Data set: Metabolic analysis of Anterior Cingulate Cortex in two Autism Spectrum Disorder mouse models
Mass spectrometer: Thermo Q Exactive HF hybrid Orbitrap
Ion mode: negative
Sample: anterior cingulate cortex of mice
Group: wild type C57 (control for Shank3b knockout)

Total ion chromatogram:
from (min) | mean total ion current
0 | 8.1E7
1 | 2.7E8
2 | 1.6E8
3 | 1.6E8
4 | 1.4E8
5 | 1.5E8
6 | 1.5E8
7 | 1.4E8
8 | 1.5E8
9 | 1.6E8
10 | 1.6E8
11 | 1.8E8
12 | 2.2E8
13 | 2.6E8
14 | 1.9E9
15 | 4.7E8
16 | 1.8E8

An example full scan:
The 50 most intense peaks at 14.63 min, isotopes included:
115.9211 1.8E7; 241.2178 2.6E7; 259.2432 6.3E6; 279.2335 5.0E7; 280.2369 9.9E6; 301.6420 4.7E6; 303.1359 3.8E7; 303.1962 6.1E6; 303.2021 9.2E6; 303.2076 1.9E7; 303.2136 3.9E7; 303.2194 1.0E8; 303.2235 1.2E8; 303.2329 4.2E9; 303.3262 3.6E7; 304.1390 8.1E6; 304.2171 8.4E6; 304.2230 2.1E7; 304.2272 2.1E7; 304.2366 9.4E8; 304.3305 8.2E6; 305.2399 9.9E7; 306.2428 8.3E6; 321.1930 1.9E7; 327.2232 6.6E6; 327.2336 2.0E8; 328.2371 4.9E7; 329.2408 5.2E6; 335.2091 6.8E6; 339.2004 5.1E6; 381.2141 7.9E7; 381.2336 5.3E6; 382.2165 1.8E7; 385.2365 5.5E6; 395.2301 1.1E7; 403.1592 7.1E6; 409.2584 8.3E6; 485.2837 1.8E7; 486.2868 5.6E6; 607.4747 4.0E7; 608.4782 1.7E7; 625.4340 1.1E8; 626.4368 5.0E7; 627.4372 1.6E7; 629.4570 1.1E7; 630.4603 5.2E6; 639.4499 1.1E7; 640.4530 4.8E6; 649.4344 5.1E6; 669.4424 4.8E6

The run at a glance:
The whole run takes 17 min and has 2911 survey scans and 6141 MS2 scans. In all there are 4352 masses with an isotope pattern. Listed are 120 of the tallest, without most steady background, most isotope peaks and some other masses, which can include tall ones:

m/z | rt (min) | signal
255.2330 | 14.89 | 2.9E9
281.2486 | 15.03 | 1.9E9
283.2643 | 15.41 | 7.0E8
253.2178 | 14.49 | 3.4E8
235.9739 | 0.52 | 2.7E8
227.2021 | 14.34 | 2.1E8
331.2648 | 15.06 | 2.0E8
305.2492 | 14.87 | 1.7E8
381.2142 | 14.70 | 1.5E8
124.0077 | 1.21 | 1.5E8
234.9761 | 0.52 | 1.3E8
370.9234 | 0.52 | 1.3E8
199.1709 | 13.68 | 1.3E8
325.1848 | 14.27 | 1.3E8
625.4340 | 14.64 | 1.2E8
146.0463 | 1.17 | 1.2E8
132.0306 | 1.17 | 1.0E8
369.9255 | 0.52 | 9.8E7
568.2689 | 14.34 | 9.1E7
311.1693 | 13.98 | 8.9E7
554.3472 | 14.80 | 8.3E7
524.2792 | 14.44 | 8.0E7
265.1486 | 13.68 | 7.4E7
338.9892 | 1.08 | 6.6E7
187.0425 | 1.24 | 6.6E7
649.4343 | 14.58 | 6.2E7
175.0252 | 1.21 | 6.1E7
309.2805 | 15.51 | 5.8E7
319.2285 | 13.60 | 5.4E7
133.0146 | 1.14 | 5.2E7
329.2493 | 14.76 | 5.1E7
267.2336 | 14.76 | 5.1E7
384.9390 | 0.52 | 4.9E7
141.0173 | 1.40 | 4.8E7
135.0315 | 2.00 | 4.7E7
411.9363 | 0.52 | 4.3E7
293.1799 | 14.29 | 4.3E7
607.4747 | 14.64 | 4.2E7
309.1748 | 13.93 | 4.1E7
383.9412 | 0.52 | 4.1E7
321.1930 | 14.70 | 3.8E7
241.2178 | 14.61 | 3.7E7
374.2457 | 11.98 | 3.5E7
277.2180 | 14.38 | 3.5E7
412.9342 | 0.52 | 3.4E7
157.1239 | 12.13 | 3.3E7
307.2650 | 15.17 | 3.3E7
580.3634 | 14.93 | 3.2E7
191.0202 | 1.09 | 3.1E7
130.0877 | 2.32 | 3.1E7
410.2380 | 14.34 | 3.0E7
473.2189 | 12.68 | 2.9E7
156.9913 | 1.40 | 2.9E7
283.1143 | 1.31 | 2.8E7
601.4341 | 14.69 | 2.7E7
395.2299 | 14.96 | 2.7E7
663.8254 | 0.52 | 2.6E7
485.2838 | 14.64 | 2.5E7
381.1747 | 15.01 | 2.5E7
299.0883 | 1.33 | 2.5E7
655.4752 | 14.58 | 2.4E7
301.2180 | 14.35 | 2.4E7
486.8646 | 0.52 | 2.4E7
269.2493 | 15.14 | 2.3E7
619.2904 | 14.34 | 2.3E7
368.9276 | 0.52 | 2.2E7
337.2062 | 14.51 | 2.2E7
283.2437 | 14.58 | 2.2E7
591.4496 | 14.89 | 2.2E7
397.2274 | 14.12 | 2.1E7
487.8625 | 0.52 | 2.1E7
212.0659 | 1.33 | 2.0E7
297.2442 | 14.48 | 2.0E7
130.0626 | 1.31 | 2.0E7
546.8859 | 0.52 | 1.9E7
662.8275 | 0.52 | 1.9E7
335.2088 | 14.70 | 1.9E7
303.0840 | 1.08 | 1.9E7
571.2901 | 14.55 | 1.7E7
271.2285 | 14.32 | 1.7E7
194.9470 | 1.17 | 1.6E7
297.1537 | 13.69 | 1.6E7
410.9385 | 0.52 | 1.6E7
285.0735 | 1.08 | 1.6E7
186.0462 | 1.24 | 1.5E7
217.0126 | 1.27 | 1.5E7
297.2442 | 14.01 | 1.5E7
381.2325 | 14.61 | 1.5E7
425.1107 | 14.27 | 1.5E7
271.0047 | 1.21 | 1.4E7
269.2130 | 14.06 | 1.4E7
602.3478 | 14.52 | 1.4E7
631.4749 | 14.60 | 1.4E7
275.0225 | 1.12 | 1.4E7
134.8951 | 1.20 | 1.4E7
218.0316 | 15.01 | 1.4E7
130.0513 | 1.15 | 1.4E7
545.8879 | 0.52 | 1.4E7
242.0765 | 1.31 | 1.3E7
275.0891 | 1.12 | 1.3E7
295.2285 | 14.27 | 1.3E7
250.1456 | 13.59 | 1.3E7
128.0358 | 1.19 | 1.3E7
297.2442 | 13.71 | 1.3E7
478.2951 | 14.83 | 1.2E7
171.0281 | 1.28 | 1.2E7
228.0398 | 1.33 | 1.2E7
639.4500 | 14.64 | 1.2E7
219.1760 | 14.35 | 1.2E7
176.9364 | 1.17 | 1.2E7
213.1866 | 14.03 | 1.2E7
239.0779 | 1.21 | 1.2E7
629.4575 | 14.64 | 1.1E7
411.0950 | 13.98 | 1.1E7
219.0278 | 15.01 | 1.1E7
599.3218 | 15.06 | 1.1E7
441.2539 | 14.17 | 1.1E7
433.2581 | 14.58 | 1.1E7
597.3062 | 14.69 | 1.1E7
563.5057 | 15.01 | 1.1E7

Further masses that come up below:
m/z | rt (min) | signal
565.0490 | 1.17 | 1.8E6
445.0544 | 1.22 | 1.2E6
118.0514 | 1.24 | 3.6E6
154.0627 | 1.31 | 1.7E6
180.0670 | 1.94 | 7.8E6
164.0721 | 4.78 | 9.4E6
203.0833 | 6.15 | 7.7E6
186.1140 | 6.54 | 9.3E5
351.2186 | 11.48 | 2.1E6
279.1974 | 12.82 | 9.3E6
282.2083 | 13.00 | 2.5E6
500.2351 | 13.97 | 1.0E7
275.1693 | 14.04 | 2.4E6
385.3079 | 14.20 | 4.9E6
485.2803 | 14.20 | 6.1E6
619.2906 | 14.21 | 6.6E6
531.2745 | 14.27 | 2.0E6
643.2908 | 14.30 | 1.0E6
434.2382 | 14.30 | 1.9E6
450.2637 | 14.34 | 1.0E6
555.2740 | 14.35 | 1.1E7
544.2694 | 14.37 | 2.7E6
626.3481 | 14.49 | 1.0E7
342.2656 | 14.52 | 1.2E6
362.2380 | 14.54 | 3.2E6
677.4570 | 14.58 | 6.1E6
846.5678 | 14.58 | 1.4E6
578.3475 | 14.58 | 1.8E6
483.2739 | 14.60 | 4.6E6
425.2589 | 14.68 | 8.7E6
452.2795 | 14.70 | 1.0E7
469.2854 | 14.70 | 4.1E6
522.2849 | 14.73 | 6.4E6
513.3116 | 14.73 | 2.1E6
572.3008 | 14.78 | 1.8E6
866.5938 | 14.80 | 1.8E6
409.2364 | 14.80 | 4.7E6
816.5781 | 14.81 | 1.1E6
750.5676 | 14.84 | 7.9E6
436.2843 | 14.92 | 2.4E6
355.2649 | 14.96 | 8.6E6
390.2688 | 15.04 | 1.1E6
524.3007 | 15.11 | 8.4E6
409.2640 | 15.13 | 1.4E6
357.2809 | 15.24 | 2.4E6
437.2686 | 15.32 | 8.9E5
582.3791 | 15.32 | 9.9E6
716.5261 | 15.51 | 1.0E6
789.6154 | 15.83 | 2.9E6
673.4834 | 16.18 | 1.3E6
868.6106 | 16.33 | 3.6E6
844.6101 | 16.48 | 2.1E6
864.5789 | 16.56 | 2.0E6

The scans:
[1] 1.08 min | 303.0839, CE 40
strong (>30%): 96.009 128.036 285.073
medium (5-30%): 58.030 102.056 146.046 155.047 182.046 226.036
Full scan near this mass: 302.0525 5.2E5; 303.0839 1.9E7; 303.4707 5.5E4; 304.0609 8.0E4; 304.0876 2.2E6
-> Level 2: spaglumic acid | C11H16N2O8 | [M-H]- | CC(=O)NC(CC(=O)O)C(=O)NC(CCC(=O)O)C(=O)O. Belongs to Organic acids and derivatives / Carboxylic acids and derivatives.
Annotated peaks:
58.030 C2H4NO-
96.009 C4H2NO2-
102.056 C4H8NO2-
128.036 C5H6NO3- from *C(CC(=O)O)NC(C)=O
146.046 C5H8NO4- from *NC(CCC(=O)O)C(=O)O
155.047 C6H7N2O3-
182.046 C8H8NO4-
226.036 C9H8NO6- (loss of C2H7NO2)
285.073 C11H13N2O7- (loss of H2O)

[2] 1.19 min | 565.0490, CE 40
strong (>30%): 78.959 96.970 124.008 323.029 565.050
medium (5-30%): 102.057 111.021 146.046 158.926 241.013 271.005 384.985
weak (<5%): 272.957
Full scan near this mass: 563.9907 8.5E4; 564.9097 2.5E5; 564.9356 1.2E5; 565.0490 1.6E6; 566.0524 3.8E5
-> [M-H]- of C15H24N2O17P2; probably Uridine diphosphate glucose, O=c1nc(O)ccn1C1OC(COP(=O)(O)OP(=O)(O)OC2OC(CO)C(O)C(O)C2O)C(O)C1O or a near isomer. Likely class: Pyrimidine nucleotides.
Annotated peaks:
78.959 O3P-
96.970 H2O4P-
102.057 C4H8NO2-
111.021 C4H3N2O2-
146.046 C5H8NO4-
241.013 C6H10O8P-
323.029 C9H12N2O9P-
384.985 C9H11N2O11P2-
565.050 C15H23N2O17P2- (precursor)

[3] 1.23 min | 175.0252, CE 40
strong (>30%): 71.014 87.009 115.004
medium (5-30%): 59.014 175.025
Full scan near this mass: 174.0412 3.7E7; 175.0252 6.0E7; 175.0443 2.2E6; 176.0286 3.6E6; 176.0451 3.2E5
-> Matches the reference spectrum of Ascorbic acid. Formula C6H8O6, ion [M-H]-, structure C1(C(O)CO)OC(=O)C(O)=C1O. The isomer OCC(O)c1oc(O)c(O)c1O fits about as well.
Annotated peaks:
59.014 C2H3O2-
71.014 C3H3O2-
87.009 C3H3O3- (loss of C3H4O3)
115.004 C4H3O4- (loss of C2H4O2)
175.025 C6H7O6- (precursor)

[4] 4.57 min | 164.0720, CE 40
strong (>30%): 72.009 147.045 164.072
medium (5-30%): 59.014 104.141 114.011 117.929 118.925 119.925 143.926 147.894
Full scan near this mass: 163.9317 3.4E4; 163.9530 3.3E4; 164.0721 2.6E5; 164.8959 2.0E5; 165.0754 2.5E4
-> [M-H]- of C9H11NO2: Phenylalanine, NC(Cc1ccccc1)C(=O)O. Likely class: Carboxylic acids and derivatives.
Annotated peaks:
59.014 C2H3O2- acetate or sugar cross-ring ion
72.009 C2H2NO2- (loss of C7H8)
147.045 C9H7O2- (loss of NH3)
164.072 C9H10NO2- (precursor)
Candidates for C9H11NO2 [M-H]-, with the chance of each:
Phenylalanine, NC(Cc1ccccc1)C(=O)O 0.92
none of these 0.08

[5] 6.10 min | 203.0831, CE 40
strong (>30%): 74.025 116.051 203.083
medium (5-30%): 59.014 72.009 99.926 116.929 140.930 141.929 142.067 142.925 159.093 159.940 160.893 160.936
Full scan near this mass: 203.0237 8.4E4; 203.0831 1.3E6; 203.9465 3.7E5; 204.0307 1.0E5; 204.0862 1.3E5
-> [M-H]- of C11H12N2O2, probably Tryptophan, NC(Cc1c[nH]c2ccccc12)C(=O)O.
Annotated peaks:
59.014 C2H3O2- acetate or sugar cross-ring ion
72.009 C2H2NO2-
74.025 C2H4NO2- glycinate
116.051 C8H6N- from *c1c[nH]c2ccccc12
142.067 C10H8N- (loss of CH3NO2)
159.093 C10H11N2- (loss of CO2)
203.083 C11H11N2O2- (precursor)
Candidates for C11H12N2O2 [M-H]-, with the chance of each:
Tryptophan, NC(Cc1c[nH]c2ccccc12)C(=O)O 0.83
3-amino-3-(1H-indol-3-yl)propanoic acid, NC(CC(=O)O)c1c[nH]c2ccccc12 0.03
none of these 0.14

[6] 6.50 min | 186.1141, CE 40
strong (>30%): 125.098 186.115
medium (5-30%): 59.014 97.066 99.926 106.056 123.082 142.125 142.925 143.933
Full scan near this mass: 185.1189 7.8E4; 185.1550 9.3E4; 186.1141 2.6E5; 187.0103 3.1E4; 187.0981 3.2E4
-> Tentatively 9-amino-9-oxononanoic acid, NC(=O)CCCCCCCC(=O)O (C9H17NO3, [M-H]-).
Annotated peaks:
59.014 C2H3O2-
97.066 C6H9O- (loss of C3H7NO2)
123.082 C8H11O- (loss of CH5NO2)
125.098 C8H13O- (loss of CH3NO2)
186.115 C9H16NO3- (precursor)
Candidates for C9H17NO3 [M-H]-, with the chance of each:
9-amino-9-oxononanoic acid, NC(=O)CCCCCCCC(=O)O 0.59
8-amino-2-methyl-8-oxooctanoic acid, CC(CCCCCC(N)=O)C(=O)O 0.04
none of these 0.37

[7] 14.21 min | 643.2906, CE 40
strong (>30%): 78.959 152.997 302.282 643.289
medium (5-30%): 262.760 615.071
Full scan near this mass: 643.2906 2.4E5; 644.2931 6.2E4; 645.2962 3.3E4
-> A weak lead: LPI 22:6, C31H49O12P, [M-H]-. This scan alone may not settle the call.
Annotated peaks:
78.959 O3P-
152.997 C3H6O5P-
643.289 C31H48O12P- (precursor)

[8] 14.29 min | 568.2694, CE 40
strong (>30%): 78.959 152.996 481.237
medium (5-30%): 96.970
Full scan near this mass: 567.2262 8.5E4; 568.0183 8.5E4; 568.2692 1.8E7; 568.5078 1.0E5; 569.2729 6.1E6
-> Likely the lipid LPS 22:6 (C28H44NO9P, [M-H]-).
Annotated peaks:
78.959 O3P-
96.970 H2O4P-
152.996 C3H6O5P-
481.237 C25H38O7P- (loss of C3H5NO2)

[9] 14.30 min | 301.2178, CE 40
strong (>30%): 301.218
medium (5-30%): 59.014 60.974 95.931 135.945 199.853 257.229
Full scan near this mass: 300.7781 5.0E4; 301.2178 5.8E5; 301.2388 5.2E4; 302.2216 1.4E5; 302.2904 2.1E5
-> A weak lead: FA 20:5, C20H30O2, [M-H]-.
Annotated peaks:
59.014 C2H3O2-
257.229 C19H29- (loss of CO2)
301.218 C20H29O2- (precursor)

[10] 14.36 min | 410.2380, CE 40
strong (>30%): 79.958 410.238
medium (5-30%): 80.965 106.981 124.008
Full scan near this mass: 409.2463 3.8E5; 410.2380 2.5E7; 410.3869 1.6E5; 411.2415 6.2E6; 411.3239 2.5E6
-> A weak lead: FA 20:4 amide of taurine, C22H37NO4S, [M-H]-.
Annotated peaks:
80.965 HO3S-
106.981 C2H3O3S-
124.008 C2H6NO3S-
410.238 C22H36NO4S- (precursor)

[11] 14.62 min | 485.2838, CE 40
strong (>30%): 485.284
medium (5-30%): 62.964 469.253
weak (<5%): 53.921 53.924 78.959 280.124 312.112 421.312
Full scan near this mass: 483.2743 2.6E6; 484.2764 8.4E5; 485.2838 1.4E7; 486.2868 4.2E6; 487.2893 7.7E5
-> Tentatively CC(C)(C)c1cc2c(c(C(C)(C)C)c1)OP(=O)(O)Oc1c(cc(C(C)(C)C)cc1C(C)(C)C)C2 (C29H43O4P, [M-H]-). Likely class: Organic phosphoric acids and derivatives.
Annotated peaks:
78.959 O3P-
280.124 C15H21O3P-•
469.253 C28H38O4P- (loss of CH4)
485.284 C29H42O4P- (precursor)
Candidates for C29H43O4P [M-H]-, with the chance of each:
CC(C)(C)c1cc2c(c(C(C)(C)C)c1)OP(=O)(O)Oc1c(cc(C(C)(C)C)cc1C(C)(C)C)C2 0.66
none of these 0.34

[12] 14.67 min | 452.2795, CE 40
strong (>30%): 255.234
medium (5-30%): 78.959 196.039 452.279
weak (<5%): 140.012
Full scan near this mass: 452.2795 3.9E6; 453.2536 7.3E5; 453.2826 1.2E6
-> Level 3: LPE 16:0 | C21H44NO7P | [M-H]-. Branching and the place of the chain on the backbone are not determined.
Annotated peaks:
78.959 O3P-
140.012 C2H7NO4P-
196.039 C5H11NO5P-
255.234 C16H31O2-
452.279 C21H43NO7P- (precursor)

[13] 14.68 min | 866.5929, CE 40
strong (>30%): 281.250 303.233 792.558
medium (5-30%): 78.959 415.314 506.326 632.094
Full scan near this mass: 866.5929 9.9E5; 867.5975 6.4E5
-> Fragments are those of a phosphatidylcholine. Mass fits PC 18:1_20:4, C46H82NO8P, as [M+CH3COO]-.
Annotated peaks:
78.959 O3P-
281.250 C18H33O2-
303.233 C20H31O2-
506.326 C25H49NO7P-
792.558 C45H79NO8P- (loss of C3H6O2)

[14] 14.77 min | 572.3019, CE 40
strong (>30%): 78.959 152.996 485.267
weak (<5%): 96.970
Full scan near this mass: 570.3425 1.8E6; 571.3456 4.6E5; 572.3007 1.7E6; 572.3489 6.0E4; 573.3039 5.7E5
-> A weak lead: LPS 22:4, C28H48NO9P, [M-H]-.
Annotated peaks:
78.959 O3P-
96.970 H2O4P-
152.996 C3H6O5P-
485.267 C25H42O7P- (loss of C3H5NO2)

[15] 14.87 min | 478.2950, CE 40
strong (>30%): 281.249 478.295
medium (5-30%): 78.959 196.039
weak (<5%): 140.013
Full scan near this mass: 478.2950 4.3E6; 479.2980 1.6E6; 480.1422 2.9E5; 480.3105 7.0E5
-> Fragments are those of a lysophosphatidylethanolamine. Mass fits LPE 18:1, C23H46NO7P, as [M-H]-.
Annotated peaks:
78.959 O3P-
140.013 C2H7NO4P-
196.039 C5H11NO5P-
281.249 C18H33O2-
478.295 C23H45NO7P- (precursor)

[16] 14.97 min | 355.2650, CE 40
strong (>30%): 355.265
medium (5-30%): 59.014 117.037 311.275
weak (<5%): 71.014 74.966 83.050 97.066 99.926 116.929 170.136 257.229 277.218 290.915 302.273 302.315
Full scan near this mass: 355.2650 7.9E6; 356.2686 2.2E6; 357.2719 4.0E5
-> A weak lead: FA 24:6, C24H36O2, [M-H]-.
Annotated peaks:
59.014 C2H3O2-
71.014 C3H3O2-
83.050 C5H7O-
97.066 C6H9O-
257.229 C19H29- (loss of C5H6O2)
277.218 C18H29O2- (loss of C6H6)
311.275 C23H35- (loss of CO2)
355.265 C24H35O2- (precursor)

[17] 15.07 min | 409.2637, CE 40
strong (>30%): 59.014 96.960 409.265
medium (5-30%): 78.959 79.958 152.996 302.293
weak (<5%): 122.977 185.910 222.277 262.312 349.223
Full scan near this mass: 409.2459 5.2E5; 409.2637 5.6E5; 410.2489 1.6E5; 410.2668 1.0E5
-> [M-H]- of C20H42O6S; a weak lead is 2-(2-hexadecoxyethoxy)ethyl hydrogen sulfate, CCCCCCCCCCCCCCCCOCCOCCOS(=O)(=O)O or something close to it.
Annotated peaks:
59.014 C2H3O2-
96.960 HO4S-
122.977 C2H3O4S-
409.265 C20H41O6S- (precursor)

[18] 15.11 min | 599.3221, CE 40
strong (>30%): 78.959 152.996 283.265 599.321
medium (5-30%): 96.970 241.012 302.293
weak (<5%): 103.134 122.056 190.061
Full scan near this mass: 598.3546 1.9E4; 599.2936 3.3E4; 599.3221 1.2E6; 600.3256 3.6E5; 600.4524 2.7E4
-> LPI 18:0, C27H53O12P, [M-H]-; lysophosphatidylinositol by its class-specific fragments.
Annotated peaks:
78.959 O3P-
96.970 H2O4P-
152.996 C3H6O5P-
241.012 C6H10O8P-
283.265 C18H35O2-
599.321 C27H52O12P- (precursor)

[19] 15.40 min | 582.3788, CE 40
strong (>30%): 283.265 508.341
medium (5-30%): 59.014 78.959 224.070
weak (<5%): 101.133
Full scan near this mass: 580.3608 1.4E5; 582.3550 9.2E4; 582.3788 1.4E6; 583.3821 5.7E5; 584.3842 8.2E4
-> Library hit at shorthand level: LPC 18:0 | C26H54NO7P | [M+CH3COO]-. The spectrum gives chain length, not branching or attachment site.
Annotated peaks:
78.959 O3P-
224.070 C7H15NO5P-
283.265 C18H35O2-
508.341 C25H51NO7P- (loss of C3H6O2)

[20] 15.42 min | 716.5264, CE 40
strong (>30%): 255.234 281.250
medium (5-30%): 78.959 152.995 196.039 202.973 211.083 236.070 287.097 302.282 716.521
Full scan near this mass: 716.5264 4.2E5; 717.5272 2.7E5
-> Level 3: PE 16:0_18:1 | C39H76NO8P | [M-H]-.
Annotated peaks:
78.959 O3P-
152.995 C3H6O5P-
196.039 C5H11NO5P-
236.070 C8H15NO5P-
255.234 C16H31O2-
281.250 C18H33O2-
716.521 C39H75NO8P- (precursor)

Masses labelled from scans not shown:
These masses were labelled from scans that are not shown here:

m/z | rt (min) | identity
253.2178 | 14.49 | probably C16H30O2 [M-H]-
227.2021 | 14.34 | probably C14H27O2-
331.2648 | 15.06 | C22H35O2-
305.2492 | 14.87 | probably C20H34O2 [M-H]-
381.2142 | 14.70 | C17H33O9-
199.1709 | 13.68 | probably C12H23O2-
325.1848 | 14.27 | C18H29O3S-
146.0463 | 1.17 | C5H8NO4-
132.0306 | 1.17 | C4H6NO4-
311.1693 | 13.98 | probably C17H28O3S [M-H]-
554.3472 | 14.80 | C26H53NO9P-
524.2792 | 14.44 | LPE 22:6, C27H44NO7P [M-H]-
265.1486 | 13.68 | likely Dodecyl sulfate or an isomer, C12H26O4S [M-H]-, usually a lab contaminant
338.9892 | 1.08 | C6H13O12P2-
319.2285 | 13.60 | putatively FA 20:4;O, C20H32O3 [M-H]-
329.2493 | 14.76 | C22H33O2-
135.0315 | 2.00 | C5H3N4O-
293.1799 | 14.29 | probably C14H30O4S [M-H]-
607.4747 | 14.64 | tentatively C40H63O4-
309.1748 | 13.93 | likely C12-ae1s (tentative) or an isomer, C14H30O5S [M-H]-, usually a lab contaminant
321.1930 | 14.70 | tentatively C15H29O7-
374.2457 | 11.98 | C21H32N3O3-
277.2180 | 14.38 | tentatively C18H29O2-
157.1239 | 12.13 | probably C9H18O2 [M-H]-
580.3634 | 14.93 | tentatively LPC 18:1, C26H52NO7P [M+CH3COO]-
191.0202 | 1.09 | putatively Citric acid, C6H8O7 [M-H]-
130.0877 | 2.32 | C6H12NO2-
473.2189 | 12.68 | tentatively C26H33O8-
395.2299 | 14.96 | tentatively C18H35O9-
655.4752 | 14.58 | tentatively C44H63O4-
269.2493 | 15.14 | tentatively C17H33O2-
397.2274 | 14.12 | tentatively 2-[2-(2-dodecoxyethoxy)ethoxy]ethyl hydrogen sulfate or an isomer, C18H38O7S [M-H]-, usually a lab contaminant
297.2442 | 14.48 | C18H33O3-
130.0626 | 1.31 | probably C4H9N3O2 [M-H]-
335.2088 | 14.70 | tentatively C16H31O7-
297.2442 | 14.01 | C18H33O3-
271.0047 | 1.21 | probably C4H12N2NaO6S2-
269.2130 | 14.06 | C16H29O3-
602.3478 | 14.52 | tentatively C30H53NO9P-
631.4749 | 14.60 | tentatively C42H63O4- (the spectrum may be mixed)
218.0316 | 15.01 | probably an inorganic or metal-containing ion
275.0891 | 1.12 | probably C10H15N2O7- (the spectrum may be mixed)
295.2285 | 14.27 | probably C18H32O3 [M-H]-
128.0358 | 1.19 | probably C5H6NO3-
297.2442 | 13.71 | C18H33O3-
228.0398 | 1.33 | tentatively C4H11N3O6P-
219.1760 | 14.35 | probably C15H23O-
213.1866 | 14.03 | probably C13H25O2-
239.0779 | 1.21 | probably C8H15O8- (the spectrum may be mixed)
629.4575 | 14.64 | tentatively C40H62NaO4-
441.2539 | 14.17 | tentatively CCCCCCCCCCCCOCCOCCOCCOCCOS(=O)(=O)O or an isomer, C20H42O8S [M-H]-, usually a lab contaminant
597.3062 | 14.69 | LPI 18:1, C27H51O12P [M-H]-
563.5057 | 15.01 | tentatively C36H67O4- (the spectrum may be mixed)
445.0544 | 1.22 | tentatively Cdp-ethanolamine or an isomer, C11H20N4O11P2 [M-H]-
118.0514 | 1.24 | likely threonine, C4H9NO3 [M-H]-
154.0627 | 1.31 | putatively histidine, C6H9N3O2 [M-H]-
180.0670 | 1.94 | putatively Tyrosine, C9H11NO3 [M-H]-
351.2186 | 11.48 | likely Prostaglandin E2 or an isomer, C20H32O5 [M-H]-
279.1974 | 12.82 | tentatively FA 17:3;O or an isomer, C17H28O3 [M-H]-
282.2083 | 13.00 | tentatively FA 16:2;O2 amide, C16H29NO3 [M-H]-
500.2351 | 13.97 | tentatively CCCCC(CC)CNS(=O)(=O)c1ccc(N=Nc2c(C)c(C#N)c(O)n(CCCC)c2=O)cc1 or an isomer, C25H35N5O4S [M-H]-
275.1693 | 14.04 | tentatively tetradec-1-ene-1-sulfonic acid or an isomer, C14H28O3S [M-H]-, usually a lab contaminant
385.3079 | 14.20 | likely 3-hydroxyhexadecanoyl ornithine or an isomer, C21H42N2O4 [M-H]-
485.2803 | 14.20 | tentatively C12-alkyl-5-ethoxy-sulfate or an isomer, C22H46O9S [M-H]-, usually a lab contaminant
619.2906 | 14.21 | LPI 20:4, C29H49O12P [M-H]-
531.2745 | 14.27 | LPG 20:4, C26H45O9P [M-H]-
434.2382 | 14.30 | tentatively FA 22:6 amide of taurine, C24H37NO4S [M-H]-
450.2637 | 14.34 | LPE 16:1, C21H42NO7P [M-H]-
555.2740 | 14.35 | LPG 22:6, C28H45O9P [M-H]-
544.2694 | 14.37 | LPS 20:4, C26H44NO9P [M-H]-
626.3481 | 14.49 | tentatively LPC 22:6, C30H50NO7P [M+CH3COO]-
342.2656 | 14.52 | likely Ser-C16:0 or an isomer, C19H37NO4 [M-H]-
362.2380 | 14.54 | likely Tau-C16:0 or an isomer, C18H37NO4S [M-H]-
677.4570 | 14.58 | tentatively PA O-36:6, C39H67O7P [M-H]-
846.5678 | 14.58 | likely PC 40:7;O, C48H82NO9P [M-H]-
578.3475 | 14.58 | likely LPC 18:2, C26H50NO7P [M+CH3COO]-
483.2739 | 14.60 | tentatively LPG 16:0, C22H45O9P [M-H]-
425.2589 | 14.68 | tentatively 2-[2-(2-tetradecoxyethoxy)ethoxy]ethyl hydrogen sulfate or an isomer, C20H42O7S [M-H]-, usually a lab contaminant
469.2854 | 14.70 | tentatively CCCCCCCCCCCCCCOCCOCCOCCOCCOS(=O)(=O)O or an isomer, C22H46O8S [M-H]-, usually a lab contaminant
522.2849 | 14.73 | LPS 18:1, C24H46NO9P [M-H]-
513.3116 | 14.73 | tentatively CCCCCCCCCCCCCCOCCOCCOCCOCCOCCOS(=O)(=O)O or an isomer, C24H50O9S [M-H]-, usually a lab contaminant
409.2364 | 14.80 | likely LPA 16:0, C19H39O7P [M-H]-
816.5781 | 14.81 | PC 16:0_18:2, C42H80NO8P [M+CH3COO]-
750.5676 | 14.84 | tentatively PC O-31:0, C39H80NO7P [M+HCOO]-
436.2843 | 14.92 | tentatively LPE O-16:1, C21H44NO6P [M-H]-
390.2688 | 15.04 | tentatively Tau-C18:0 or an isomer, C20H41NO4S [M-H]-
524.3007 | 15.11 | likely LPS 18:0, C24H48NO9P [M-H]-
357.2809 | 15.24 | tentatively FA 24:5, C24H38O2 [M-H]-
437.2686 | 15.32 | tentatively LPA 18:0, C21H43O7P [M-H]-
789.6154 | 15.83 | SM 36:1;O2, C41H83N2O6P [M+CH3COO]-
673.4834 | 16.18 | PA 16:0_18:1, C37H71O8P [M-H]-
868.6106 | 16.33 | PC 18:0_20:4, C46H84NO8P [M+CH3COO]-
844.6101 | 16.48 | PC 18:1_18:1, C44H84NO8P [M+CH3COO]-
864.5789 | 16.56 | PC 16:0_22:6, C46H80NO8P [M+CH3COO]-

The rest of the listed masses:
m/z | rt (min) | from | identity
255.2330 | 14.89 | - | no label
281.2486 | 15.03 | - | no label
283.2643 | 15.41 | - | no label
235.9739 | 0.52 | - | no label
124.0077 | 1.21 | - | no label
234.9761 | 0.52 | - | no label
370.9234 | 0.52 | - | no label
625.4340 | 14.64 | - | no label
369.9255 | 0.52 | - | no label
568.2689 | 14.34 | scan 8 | likely LPS 22:6, C28H44NO9P [M-H]-
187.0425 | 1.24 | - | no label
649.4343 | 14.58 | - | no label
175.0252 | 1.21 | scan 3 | putatively Ascorbic acid or an isomer, C6H8O6 [M-H]-
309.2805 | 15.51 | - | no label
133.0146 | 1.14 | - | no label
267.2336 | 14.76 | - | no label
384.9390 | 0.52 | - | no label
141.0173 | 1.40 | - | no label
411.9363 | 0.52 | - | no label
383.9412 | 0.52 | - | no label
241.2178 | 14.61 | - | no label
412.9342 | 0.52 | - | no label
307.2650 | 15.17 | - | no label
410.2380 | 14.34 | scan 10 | tentatively FA 20:4 amide of taurine, C22H37NO4S [M-H]-
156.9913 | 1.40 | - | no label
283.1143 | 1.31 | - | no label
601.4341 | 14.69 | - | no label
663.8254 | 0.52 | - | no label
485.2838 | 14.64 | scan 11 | tentatively CC(C)(C)c1cc2c(c(C(C)(C)C)c1)OP(=O)(O)Oc1c(cc(C(C)(C)C)cc1C(C)(C)C)C2, C29H43O4P [M-H]-, usually a lab contaminant
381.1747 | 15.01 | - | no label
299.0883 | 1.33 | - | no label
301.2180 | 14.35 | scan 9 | tentatively FA 20:5, C20H30O2 [M-H]-
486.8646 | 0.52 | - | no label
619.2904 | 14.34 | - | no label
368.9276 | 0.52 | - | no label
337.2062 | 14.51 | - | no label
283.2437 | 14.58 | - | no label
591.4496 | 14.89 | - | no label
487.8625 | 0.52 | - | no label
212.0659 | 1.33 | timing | probably [M-H+CH3COONa]- of the molecule that gives 130.0626 (C4H9N3O2)
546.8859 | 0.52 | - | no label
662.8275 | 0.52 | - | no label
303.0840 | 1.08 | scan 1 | putatively spaglumic acid, C11H16N2O8 [M-H]-
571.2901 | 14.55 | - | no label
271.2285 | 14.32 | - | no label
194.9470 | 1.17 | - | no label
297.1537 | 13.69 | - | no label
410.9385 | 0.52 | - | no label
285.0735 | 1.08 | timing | probably [M-H-H2O]- of the molecule that gives 303.0840 (putatively spaglumic acid)
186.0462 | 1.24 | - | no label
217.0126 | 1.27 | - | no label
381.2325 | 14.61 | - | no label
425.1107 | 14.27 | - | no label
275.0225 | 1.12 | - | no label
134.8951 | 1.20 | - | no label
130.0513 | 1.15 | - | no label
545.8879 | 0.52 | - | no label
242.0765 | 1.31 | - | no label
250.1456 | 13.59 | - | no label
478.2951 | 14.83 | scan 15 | LPE 18:1, C23H46NO7P [M-H]-
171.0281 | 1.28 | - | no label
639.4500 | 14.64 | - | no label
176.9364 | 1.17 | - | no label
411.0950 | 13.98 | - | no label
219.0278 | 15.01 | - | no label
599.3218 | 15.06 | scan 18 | LPI 18:0, C27H53O12P [M-H]-
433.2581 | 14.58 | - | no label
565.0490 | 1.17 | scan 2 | likely Uridine diphosphate glucose or an isomer, C15H24N2O17P2 [M-H]-
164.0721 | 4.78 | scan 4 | Phenylalanine, C9H11NO2 [M-H]-
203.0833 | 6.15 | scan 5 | likely Tryptophan, C11H12N2O2 [M-H]-
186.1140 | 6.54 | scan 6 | tentatively 9-amino-9-oxononanoic acid, C9H17NO3 [M-H]-
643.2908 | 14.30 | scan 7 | tentatively LPI 22:6, C31H49O12P [M-H]-
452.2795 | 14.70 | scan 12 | LPE 16:0, C21H44NO7P [M-H]-
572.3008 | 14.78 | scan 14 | tentatively LPS 22:4, C28H48NO9P [M-H]-
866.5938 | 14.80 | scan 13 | PC 18:1_20:4, C46H82NO8P [M+CH3COO]-
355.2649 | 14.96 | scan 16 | tentatively FA 24:6, C24H36O2 [M-H]-
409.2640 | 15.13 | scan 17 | tentatively 2-(2-hexadecoxyethoxy)ethyl hydrogen sulfate or an isomer, C20H42O6S [M-H]-, usually a lab contaminant
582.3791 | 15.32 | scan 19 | putatively LPC 18:0, C26H54NO7P [M+CH3COO]-
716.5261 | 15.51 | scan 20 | PE 16:0_18:1, C39H76NO8P [M-H]-

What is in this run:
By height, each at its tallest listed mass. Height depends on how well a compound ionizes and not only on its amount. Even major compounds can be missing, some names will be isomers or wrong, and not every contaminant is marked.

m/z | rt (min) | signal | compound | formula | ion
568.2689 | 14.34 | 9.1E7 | likely LPS 22:6 | C28H44NO9P | [M-H]-
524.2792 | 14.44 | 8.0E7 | LPE 22:6 | C27H44NO7P | [M-H]-
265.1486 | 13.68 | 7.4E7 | likely Dodecyl sulfate or an isomer, usually a lab contaminant | C12H26O4S | [M-H]-
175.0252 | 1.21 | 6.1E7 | putatively Ascorbic acid or an isomer | C6H8O6 | [M-H]-
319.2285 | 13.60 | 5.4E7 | putatively FA 20:4;O | C20H32O3 | [M-H]-
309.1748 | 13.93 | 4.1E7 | likely C12-ae1s (tentative) or an isomer, usually a lab contaminant | C14H30O5S | [M-H]-
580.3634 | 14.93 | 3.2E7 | tentatively LPC 18:1 | C26H52NO7P | [M+CH3COO]-
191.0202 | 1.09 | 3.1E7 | putatively Citric acid | C6H8O7 | [M-H]-
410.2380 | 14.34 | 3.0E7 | tentatively FA 20:4 amide of taurine | C22H37NO4S | [M-H]-
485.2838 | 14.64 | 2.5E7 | tentatively CC(C)(C)c1cc2c(c(C(C)(C)C)c1)OP(=O)(O)Oc1c(cc(C(C)(C)C)cc1C(C)(C)C)C2, usually a lab contaminant | C29H43O4P | [M-H]-
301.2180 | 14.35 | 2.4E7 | tentatively FA 20:5 | C20H30O2 | [M-H]-
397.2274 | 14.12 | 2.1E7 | tentatively 2-[2-(2-dodecoxyethoxy)ethoxy]ethyl hydrogen sulfate or an isomer, usually a lab contaminant | C18H38O7S | [M-H]-
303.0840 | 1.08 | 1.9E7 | putatively spaglumic acid | C11H16N2O8 | [M-H]-
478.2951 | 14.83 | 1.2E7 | LPE 18:1 | C23H46NO7P | [M-H]-
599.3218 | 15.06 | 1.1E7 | LPI 18:0 | C27H53O12P | [M-H]-
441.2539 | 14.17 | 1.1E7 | tentatively CCCCCCCCCCCCOCCOCCOCCOCCOS(=O)(=O)O or an isomer, usually a lab contaminant | C20H42O8S | [M-H]-
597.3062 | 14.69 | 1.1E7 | LPI 18:1 | C27H51O12P | [M-H]-
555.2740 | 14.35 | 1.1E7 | LPG 22:6 | C28H45O9P | [M-H]-
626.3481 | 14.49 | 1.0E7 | tentatively LPC 22:6 | C30H50NO7P | [M+CH3COO]-
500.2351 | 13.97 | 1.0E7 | tentatively CCCCC(CC)CNS(=O)(=O)c1ccc(N=Nc2c(C)c(C#N)c(O)n(CCCC)c2=O)cc1 or an isomer | C25H35N5O4S | [M-H]-
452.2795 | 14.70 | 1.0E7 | LPE 16:0 | C21H44NO7P | [M-H]-
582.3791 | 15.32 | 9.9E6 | putatively LPC 18:0 | C26H54NO7P | [M+CH3COO]-
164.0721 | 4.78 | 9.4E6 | Phenylalanine | C9H11NO2 | [M-H]-
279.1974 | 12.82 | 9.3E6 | tentatively FA 17:3;O or an isomer | C17H28O3 | [M-H]-
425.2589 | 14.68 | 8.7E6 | tentatively 2-[2-(2-tetradecoxyethoxy)ethoxy]ethyl hydrogen sulfate or an isomer, usually a lab contaminant | C20H42O7S | [M-H]-
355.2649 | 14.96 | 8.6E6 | tentatively FA 24:6 | C24H36O2 | [M-H]-
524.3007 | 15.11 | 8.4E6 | likely LPS 18:0 | C24H48NO9P | [M-H]-
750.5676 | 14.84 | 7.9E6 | tentatively PC O-31:0 | C39H80NO7P | [M+HCOO]-
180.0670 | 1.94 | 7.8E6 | putatively Tyrosine | C9H11NO3 | [M-H]-
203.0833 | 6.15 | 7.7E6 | likely Tryptophan | C11H12N2O2 | [M-H]-
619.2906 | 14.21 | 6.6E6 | LPI 20:4 | C29H49O12P | [M-H]-
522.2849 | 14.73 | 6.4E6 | LPS 18:1 | C24H46NO9P | [M-H]-
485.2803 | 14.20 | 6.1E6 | tentatively C12-alkyl-5-ethoxy-sulfate or an isomer, usually a lab contaminant | C22H46O9S | [M-H]-
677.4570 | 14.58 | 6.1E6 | tentatively PA O-36:6 | C39H67O7P | [M-H]-
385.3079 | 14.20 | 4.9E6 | likely 3-hydroxyhexadecanoyl ornithine or an isomer | C21H42N2O4 | [M-H]-
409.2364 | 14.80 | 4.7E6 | likely LPA 16:0 | C19H39O7P | [M-H]-
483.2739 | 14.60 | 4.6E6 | tentatively LPG 16:0 | C22H45O9P | [M-H]-
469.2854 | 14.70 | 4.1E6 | tentatively CCCCCCCCCCCCCCOCCOCCOCCOCCOS(=O)(=O)O or an isomer, usually a lab contaminant | C22H46O8S | [M-H]-
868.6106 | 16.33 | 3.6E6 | PC 18:0_20:4 | C46H84NO8P | [M+CH3COO]-
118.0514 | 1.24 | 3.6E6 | likely threonine | C4H9NO3 | [M-H]-
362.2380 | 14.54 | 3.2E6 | likely Tau-C16:0 or an isomer | C18H37NO4S | [M-H]-
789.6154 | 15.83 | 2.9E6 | SM 36:1;O2 | C41H83N2O6P | [M+CH3COO]-
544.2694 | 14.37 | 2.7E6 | LPS 20:4 | C26H44NO9P | [M-H]-
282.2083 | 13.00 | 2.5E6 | tentatively FA 16:2;O2 amide | C16H29NO3 | [M-H]-
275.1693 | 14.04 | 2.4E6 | tentatively tetradec-1-ene-1-sulfonic acid or an isomer, usually a lab contaminant | C14H28O3S | [M-H]-
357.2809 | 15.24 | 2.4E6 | tentatively FA 24:5 | C24H38O2 | [M-H]-
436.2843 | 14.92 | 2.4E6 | tentatively LPE O-16:1 | C21H44NO6P | [M-H]-
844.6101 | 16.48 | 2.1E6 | PC 18:1_18:1 | C44H84NO8P | [M+CH3COO]-
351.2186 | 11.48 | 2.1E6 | likely Prostaglandin E2 or an isomer | C20H32O5 | [M-H]-
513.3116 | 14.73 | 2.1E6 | tentatively CCCCCCCCCCCCCCOCCOCCOCCOCCOCCOS(=O)(=O)O or an isomer, usually a lab contaminant | C24H50O9S | [M-H]-
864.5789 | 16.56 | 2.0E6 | PC 16:0_22:6 | C46H80NO8P | [M+CH3COO]-
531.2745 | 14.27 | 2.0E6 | LPG 20:4 | C26H45O9P | [M-H]-
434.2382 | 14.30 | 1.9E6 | tentatively FA 22:6 amide of taurine | C24H37NO4S | [M-H]-
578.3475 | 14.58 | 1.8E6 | likely LPC 18:2 | C26H50NO7P | [M+CH3COO]-
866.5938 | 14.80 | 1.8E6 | PC 18:1_20:4 | C46H82NO8P | [M+CH3COO]-
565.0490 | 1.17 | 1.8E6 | likely Uridine diphosphate glucose or an isomer | C15H24N2O17P2 | [M-H]-
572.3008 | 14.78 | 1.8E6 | tentatively LPS 22:4 | C28H48NO9P | [M-H]-
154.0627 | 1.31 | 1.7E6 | putatively histidine | C6H9N3O2 | [M-H]-
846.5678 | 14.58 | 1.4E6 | likely PC 40:7;O | C48H82NO9P | [M-H]-
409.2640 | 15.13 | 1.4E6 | tentatively 2-(2-hexadecoxyethoxy)ethyl hydrogen sulfate or an isomer, usually a lab contaminant | C20H42O6S | [M-H]-
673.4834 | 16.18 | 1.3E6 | PA 16:0_18:1 | C37H71O8P | [M-H]-
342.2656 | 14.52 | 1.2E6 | likely Ser-C16:0 or an isomer | C19H37NO4 | [M-H]-
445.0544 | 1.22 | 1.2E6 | tentatively Cdp-ethanolamine or an isomer | C11H20N4O11P2 | [M-H]-
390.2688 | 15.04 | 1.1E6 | tentatively Tau-C18:0 or an isomer | C20H41NO4S | [M-H]-
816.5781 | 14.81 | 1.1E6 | PC 16:0_18:2 | C42H80NO8P | [M+CH3COO]-
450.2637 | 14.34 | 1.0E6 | LPE 16:1 | C21H42NO7P | [M-H]-
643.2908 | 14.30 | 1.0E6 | tentatively LPI 22:6 | C31H49O12P | [M-H]-
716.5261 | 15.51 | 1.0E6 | PE 16:0_18:1 | C39H76NO8P | [M-H]-
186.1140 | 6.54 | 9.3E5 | tentatively 9-amino-9-oxononanoic acid | C9H17NO3 | [M-H]-
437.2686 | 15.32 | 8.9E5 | tentatively LPA 18:0 | C21H43O7P | [M-H]-